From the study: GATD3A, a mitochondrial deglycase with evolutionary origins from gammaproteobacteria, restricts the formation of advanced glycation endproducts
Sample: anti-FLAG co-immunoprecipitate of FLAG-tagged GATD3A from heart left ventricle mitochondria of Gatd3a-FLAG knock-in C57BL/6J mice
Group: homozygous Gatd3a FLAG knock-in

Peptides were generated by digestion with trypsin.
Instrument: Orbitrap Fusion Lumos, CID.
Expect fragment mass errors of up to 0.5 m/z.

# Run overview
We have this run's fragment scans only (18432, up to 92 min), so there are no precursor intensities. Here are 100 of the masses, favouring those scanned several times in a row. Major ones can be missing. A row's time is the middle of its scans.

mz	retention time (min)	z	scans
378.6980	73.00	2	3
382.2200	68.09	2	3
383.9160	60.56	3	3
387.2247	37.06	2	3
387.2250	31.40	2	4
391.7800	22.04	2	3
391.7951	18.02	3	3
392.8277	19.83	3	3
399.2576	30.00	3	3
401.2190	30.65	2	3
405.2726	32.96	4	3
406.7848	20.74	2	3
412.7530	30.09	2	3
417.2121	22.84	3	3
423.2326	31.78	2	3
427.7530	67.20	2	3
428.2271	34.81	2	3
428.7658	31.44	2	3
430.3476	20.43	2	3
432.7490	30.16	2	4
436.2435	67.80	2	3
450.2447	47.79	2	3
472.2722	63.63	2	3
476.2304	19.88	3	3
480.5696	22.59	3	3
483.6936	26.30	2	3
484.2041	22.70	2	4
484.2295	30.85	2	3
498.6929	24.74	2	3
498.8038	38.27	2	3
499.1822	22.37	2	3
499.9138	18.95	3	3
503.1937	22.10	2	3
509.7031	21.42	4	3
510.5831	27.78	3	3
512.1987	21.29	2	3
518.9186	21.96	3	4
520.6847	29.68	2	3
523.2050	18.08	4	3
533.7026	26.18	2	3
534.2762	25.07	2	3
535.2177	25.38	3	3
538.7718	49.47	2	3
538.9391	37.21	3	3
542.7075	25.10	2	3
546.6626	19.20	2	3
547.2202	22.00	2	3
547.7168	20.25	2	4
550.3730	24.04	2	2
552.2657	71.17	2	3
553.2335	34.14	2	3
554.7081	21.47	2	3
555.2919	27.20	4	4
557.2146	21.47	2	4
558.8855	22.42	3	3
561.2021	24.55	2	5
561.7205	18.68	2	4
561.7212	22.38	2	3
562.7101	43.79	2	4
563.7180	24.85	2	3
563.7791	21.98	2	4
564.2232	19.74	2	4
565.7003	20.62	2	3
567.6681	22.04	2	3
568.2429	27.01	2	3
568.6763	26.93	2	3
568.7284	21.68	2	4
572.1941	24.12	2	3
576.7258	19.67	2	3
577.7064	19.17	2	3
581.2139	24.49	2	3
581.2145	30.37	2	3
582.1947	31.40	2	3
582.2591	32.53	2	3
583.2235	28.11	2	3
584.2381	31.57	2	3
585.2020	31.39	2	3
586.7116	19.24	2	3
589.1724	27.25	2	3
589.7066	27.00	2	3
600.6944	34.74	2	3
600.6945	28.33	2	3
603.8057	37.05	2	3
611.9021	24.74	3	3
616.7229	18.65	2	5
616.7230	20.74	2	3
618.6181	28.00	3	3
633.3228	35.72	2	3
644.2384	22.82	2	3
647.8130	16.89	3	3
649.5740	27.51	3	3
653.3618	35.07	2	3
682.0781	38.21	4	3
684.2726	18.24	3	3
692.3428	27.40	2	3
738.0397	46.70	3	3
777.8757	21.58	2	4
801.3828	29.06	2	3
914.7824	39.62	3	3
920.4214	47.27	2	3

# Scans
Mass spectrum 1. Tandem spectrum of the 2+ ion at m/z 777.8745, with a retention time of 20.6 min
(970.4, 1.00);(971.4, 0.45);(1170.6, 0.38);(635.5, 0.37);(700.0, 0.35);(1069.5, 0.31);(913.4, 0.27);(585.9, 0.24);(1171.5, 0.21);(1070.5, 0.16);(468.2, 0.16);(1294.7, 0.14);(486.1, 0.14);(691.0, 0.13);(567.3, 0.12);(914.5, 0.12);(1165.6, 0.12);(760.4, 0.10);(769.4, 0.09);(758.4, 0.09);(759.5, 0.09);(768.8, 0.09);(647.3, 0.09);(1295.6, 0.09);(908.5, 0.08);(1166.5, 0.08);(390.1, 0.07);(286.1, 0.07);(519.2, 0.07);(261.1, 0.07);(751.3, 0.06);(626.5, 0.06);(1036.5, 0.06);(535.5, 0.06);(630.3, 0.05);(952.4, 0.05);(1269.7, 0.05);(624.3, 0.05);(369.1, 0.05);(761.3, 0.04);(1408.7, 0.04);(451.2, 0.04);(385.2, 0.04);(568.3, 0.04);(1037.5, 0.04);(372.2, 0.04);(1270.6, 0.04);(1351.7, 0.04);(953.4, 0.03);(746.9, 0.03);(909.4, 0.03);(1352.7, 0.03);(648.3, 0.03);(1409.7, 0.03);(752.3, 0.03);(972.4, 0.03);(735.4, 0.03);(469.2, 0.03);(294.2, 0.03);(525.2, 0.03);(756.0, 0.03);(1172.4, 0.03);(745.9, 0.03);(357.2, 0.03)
Marked peaks:
* 261.1 = y3 +GGK
* 390.1 = y4 +E
* 519.2 = y5 +E
* 647.3 = y6 +Q
* 913.4 = y8 +HE
* 970.4 = y9 +G
* 486.1 = y9++
* 1069.5 = y10 +V
* 535.5 = y10++
* 1170.6 = y11 +T
* 585.9 = y11++
* 1269.7 = y12 +V
* 635.5 = y12++
* 700.0 = y13++ +E
* 286.1 = b3 +GVE
* 385.2 = b4 +V
* 908.5 = b9
* 1036.5 = b10 +Q
* 1165.6 = b11 +E
* 1294.7 = b12 +E
* 1351.7 = b13 +G
* 1408.7 = b14 +G
* 372.2 = y4-H2O
* 630.3 = y6-NH3
* 758.4 = y7-H2O
* 952.4 = y9-H2O
* 691.0 = y13-H2O++
* 468.2 = b5-H2O
* 567.3 = b6-H2O
* 624.3 = b7-H2O
* 357.2 = a4
* 768.8 = prec-H2O++
* 568.3 = b6-H2O isotope
* 648.3 = y6 isotope
* 909.4 = b9 isotope
* 914.5 = y8 isotope
* 971.4 = y9 isotope
* 1037.5 = b10 isotope
* 1070.5 = y10 isotope
* 1166.5 = b11 isotope
* 1171.5 = y11 isotope
* 1270.6 = y12 isotope
* 1295.6 = b12 isotope
* 1352.7 = b13 isotope
* 1409.7 = b14 isotope
Candidate: GVEVTVGHEQEEGGK
Reliability: high, 99%

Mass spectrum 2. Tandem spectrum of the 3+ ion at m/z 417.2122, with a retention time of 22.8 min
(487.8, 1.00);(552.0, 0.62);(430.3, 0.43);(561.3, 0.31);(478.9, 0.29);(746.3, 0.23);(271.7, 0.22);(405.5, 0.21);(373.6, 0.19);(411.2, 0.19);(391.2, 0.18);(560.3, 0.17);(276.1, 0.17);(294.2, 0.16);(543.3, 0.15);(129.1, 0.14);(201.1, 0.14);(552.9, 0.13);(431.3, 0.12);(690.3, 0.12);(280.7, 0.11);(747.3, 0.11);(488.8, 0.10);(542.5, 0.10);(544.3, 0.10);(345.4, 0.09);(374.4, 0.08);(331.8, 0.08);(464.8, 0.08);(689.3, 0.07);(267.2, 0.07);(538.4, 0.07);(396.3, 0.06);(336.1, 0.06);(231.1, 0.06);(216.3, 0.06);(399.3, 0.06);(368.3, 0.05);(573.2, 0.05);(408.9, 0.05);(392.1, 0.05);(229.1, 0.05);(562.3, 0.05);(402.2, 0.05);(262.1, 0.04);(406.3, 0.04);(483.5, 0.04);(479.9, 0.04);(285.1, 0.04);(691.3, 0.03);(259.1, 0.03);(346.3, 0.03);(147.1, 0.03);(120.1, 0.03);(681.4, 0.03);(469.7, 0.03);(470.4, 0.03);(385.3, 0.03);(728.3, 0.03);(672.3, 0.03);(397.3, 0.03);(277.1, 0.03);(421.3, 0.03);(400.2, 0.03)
Marked peaks:
* 147.1 = y1 +K
* 294.2 = y2 +F
* 431.3 = y3 +H
* 560.3 = y4 +E
* 280.7 = y4++
* 689.3 = y5 +E
* 746.3 = y6 +G
* 373.6 = y6++
* 430.3 = y7++ +L
* 487.8 = y8++ +D
* 552.0 = y9++ +K
* 276.1 = b2 +FK
* 391.2 = b3 +D
* 561.3 = b5 +LG
* 690.3 = b6 +E
* 129.1 = y1-H2O
* 259.1 = b2-NH3
* 345.4 = y5++ or b6++
* 478.9 = b8++ or y8-H2O++
* 411.2 = prec-H2O+++
* 392.1 = b3 isotope
* 562.3 = b5 isotope
* 691.3 = b6 isotope
* 747.3 = y6 isotope
Candidate: FKDLGEEHFK
Reliability: high, 99%

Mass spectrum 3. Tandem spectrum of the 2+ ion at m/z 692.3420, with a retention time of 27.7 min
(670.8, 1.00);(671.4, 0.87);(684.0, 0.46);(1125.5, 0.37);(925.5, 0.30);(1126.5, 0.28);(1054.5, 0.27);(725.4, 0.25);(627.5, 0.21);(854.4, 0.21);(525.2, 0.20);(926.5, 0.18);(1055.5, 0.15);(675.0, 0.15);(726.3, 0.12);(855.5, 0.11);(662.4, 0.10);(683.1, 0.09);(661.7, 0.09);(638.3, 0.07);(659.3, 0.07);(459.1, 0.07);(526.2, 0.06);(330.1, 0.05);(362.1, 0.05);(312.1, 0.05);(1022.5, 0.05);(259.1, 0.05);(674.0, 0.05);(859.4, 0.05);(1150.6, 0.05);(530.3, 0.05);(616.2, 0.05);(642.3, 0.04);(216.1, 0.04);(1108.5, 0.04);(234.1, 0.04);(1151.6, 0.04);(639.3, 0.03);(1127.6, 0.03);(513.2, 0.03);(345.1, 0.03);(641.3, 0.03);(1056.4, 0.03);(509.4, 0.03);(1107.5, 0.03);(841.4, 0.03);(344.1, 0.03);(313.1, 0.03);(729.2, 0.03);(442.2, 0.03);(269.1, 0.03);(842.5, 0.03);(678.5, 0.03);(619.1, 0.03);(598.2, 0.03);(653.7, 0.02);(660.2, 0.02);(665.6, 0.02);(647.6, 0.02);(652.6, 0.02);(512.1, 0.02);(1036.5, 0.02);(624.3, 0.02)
Marked peaks:
* 234.1 = y2 +SK
* 362.1 = y3 +Q
* 525.2 = y4 +Y
* 638.3 = y5 +L
* 725.4 = y6 +S
* 854.4 = y7 +E
* 925.5 = y8 +A
* 1054.5 = y9 +E
* 1125.5 = y10 +A
* 627.5 = y11++ +K
* 259.1 = b2 +[Carbamyl]-SK
* 330.1 = b3 +A
* 459.1 = b4 +E
* 530.3 = b5 +A
* 659.3 = b6 +E
* 859.4 = b8 +SL
* 1022.5 = b9 +Y
* 1150.6 = b10 +Q
* 216.1 = y2-H2O
* 344.1 = y3-H2O
* 345.1 = y3-NH3
* 1036.5 = y9-H2O
* 1107.5 = y10-H2O
* 1108.5 = y10-NH3
* 312.1 = b3-H2O
* 442.2 = b4-NH3
* 513.2 = b5-NH3
* 641.3 = b6-H2O
* 642.3 = b6-NH3
* 729.2 = b7-NH3
* 841.4 = b8-H2O
* 683.1 = prec-H2O++
* 526.2 = y4 isotope
* 639.3 = y5 isotope
* 660.2 = b6 isotope
* 726.3 = y6 isotope
* 855.5 = y7 isotope
* 926.5 = y8 isotope
* 1055.5 = y9 isotope
* 1126.5 = y10 isotope
* 1151.6 = b10 isotope
Candidate: [Carbamyl]-SKAEAESLYQSK
Reliability: medium, 80%

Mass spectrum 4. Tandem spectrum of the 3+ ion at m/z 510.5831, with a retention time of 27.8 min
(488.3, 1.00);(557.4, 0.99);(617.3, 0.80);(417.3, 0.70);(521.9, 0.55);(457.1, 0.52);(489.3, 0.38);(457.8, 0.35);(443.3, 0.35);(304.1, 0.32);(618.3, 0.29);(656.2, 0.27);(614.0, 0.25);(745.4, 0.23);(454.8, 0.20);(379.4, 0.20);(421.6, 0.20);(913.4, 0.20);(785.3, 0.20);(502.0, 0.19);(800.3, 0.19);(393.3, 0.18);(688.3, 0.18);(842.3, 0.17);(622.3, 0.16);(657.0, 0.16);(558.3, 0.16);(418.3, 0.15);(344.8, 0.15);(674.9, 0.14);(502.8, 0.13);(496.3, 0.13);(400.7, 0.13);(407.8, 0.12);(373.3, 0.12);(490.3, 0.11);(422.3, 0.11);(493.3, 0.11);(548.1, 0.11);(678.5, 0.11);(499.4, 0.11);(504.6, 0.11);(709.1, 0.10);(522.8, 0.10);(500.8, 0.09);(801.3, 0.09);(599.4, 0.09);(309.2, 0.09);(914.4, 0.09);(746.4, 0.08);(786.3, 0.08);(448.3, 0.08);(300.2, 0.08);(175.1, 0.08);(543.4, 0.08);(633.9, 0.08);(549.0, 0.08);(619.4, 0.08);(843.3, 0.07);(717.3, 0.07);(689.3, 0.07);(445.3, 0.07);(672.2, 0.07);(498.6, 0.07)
Marked peaks:
* 175.1 = y1 +R
* 304.1 = y2 +E
* 417.3 = y3 +L
* 488.3 = y4 +A
* 617.3 = y5 +E
* 309.2 = y5++
* 688.3 = y6 +A
* 344.8 = y6++
* 745.4 = y7 +G
* 373.3 = y7++
* 454.8 = y8++ +Y
* 709.1 = y14++
* 422.3 = b5
* 493.3 = b6 +A
* 622.3 = b7 +E
* 785.3 = b8 +Y
* 393.3 = b8++
* 842.3 = b9 +G
* 421.6 = b9++
* 913.4 = b10 +A
* 457.1 = b10++
* 521.9 = b11++ +E
* 557.4 = b12++ +A
* 614.0 = b13++ +L
* 678.5 = b14++ +E
* 504.6 = prec-H2O+++
* 418.3 = y3 isotope
* 489.3 = y4 isotope
* 618.3 = y5 isotope
* 689.3 = y6 isotope
* 746.4 = y7 isotope
* 786.3 = b8 isotope
* 843.3 = b9 isotope
* 914.4 = b10 isotope
Candidate: IGGHGAEYGAEALER
Reliability: fairly high, 90%
Not ruled out: VGGHAAEYGAEALER (very low, 5%)
The evidence is split between these peptides.

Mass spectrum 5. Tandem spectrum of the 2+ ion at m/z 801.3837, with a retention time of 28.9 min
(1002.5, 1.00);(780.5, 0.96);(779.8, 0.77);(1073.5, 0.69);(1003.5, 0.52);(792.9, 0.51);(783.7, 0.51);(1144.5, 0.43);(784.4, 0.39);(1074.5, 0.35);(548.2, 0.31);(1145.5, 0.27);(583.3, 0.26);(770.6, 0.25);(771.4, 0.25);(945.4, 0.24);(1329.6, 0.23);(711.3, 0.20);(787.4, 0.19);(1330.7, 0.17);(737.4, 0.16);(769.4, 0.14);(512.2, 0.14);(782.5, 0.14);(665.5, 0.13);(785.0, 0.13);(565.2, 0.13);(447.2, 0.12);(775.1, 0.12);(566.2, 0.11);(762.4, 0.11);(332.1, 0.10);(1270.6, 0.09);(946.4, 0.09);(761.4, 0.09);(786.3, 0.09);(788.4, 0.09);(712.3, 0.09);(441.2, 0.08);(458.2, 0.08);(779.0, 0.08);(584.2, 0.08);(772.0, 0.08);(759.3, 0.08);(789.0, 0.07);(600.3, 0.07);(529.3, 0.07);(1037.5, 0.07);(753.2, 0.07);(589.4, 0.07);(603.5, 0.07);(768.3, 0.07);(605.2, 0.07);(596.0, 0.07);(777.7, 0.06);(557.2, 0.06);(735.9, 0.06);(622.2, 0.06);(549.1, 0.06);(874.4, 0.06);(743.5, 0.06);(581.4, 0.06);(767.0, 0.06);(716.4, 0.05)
Marked peaks:
* 332.1 = y3 +ANK
* 447.2 = y4 +D
* 548.2 = y5 +T
* 711.3 = y6 +Y
* 945.4 = y8 +FS
* 1002.5 = y9 +G
* 1073.5 = y10 +A
* 1144.5 = y11 +A
* 1329.6 = y13 +GQ
* 665.5 = y13++
* 458.2 = b4
* 529.3 = b5 +A
* 600.3 = b6 +A
* 1270.6 = b12
* 441.2 = b4-NH3
* 512.2 = b5-NH3
* 583.3 = b6-NH3
* 786.3 = b8-H2O
* 787.4 = b8-NH3
* 874.4 = b9-NH3
* 1037.5 = b10-NH3
* 549.1 = y5 isotope
* 584.2 = b6-NH3 isotope
* 712.3 = y6 isotope
* 788.4 = b8-NH3 isotope
* 946.4 = y8 isotope
* 1003.5 = y9 isotope
* 1074.5 = y10 isotope
* 1145.5 = y11 isotope
* 1330.7 = y13 isotope
Candidate: [Carbamyl]-KTGQAAGFSYTDANK
Reliability: low, 60%

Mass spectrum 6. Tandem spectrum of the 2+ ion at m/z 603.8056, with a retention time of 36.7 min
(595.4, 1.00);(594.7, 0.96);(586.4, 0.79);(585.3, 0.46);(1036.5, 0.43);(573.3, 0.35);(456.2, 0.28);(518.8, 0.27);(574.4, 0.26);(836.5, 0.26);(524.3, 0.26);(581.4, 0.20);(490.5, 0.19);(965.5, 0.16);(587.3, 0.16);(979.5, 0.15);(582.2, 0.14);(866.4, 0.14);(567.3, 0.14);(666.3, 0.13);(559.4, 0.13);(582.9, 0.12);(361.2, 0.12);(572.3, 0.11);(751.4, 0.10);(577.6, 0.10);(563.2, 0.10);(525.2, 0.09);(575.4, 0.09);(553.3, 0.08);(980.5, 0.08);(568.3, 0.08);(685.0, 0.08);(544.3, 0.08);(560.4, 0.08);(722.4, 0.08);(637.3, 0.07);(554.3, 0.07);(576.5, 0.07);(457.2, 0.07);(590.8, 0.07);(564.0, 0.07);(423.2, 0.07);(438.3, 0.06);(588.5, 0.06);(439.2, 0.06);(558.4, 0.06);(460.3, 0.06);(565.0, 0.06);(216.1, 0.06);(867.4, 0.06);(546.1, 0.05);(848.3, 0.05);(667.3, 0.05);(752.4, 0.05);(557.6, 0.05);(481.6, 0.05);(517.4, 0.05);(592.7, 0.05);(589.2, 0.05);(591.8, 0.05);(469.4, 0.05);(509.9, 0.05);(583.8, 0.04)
Marked peaks:
* 423.2 = y3 +M[Oxidation]EK
* 524.3 = y4 +T
* 637.3 = y5 +L
* 751.4 = y6 +N
* 866.4 = y7 +D
* 979.5 = y8 +L
* 490.5 = y8++
* 456.2 = b4
* 848.3 = y7-H2O
* 438.3 = b4-H2O
* 553.3 = b5-NH3
* 666.3 = b6-NH3
* 594.7 = prec-H2O++
* 457.2 = b4 isotope
* 525.2 = y4 isotope
* 667.3 = b6-NH3 isotope
* 752.4 = y6 isotope
* 867.4 = y7 isotope
* 980.5 = y8 isotope
Candidate: QVLDNLTM[Oxidation]EK
Reliability: high, 99%

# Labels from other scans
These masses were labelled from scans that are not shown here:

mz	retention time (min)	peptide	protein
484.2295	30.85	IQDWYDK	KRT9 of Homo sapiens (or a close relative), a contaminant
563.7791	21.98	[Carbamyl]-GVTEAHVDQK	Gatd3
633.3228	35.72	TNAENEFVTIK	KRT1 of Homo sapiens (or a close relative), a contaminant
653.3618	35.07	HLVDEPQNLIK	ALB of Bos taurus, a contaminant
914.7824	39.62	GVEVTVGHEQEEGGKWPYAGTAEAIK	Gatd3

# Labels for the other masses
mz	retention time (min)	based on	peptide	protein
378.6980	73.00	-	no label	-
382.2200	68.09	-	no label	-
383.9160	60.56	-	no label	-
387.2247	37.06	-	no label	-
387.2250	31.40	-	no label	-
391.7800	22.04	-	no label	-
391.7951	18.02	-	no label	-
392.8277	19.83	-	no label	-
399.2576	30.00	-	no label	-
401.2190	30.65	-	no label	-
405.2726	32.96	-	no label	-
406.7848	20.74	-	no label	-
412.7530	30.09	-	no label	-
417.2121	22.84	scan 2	FKDLGEEHFK	ALB of Bos taurus, a contaminant
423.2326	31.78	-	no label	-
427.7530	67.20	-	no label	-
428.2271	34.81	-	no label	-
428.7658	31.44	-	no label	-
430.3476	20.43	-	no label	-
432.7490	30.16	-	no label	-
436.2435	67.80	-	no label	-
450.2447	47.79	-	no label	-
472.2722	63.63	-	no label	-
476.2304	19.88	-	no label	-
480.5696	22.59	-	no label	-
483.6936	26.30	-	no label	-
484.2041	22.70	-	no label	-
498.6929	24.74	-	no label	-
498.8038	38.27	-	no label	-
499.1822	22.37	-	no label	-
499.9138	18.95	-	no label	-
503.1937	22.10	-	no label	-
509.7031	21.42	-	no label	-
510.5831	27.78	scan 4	IGGHGAEYGAEALER	Hba-a1
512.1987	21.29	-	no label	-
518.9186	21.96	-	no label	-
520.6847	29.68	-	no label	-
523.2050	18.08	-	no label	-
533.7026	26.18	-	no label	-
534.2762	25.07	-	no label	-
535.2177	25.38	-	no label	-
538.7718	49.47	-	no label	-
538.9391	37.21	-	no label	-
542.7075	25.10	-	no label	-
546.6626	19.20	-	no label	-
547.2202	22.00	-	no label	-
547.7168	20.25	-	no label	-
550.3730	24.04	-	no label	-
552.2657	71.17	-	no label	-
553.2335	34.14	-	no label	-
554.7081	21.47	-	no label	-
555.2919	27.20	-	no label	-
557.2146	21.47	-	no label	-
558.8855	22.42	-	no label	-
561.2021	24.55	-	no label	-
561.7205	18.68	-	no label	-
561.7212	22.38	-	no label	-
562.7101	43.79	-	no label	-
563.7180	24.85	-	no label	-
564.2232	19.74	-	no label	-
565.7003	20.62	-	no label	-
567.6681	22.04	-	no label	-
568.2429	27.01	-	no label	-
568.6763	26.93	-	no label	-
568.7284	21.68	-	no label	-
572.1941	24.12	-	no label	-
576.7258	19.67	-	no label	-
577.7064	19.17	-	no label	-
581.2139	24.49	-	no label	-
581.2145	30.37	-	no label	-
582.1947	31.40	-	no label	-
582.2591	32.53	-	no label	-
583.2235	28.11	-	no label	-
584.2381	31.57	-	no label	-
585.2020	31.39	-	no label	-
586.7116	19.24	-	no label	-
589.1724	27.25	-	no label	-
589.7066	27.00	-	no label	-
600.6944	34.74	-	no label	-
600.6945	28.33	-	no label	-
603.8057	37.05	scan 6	QVLDNLTM[Oxidation]EK	KRT9 of Homo sapiens (or a close relative), a contaminant
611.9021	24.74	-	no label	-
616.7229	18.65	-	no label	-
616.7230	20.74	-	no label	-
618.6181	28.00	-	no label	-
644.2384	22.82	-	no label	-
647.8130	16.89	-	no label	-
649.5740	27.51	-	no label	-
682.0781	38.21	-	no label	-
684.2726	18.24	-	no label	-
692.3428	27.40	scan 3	[Carbamyl]-SKAEAESLYQSK (uncertain)	KRT1 of Homo sapiens (or a close relative), a contaminant, if the peptide is right
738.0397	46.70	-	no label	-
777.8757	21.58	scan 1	GVEVTVGHEQEEGGK	Gatd3
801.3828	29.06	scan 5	[Carbamyl]-KTGQAAGFSYTDANK (uncertain)	Cycs, if the peptide is right
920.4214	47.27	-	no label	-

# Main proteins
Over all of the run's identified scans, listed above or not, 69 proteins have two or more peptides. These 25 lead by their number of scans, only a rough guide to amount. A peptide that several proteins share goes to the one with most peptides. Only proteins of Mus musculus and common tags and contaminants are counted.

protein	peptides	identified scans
Glutamine amidotransferase-like class 1 domain-containing protein 3, mitochondrial (Gatd3, Q9D172)	58	183
Keratin, type II cytoskeletal 1 (KRT1, P04264, Homo sapiens), a common contaminant	64	146
Trypsin (P00761, Sus scrofa), a common contaminant	28	132
Keratin, type I cytoskeletal 9 (KRT9, P35527, Homo sapiens), a common contaminant	47	107
Albumin (ALB, P02769, Bos taurus), a common contaminant	47	96
Keratin, type I cytoskeletal 10 (KRT10, P13645, Homo sapiens), a common contaminant	36	61
Keratin, type II cytoskeletal 2 epidermal (KRT2, P35908, Homo sapiens), a common contaminant	35	59
Leucine-rich PPR motif-containing protein, mitochondrial (Lrpprc, Q6PB66)	26	34
Keratin, type I cytoskeletal 14 (KRT14, P02533, Homo sapiens), a common contaminant	19	28
Desmoplakin (Dsp, E9Q557)	22	26
Stress-70 protein, mitochondrial (Hspa9, P38647)	21	26
Keratin, type II cytoskeletal 5 (KRT5, P13647, Homo sapiens), a common contaminant	13	24
Keratin, type II cytoskeletal 6A (KRT6A, P02538, Homo sapiens), a common contaminant	18	23
Endoplasmic reticulum chaperone BiP (Hspa5, P20029)	18	21
Mitochondrial 10-formyltetrahydrofolate dehydrogenase (Aldh1l2, Q8K009)	18	20
Alpha globin 1 (Hba-a1, Q91VB8)	7	20
Cytochrome c, somatic (Cycs, P62897)	9	19
Beta-globin (Hbb-bs, A8DUK4)	13	18
Protein arginine N-methyltransferase 5 (Prmt5, Q8CIG8)	10	14
ATP synthase F(1) complex catalytic subunit beta, mitochondrial (Atp5f1b, P56480)	11	13
Keratin, type I cytoskeletal 16 (KRT16, P08779, Homo sapiens), a common contaminant	10	11
Dermcidin (DCD, P81605, Homo sapiens), a common contaminant	7	11
Ig gamma-1 chain C region, membrane-bound form (Ighg1, P01869)	5	9
ATP synthase F(1) complex subunit alpha, mitochondrial (Atp5f1a, Q03265)	8	8
Desmoglein-1 (DSG1, Q02413, Homo sapiens), a common contaminant	8	8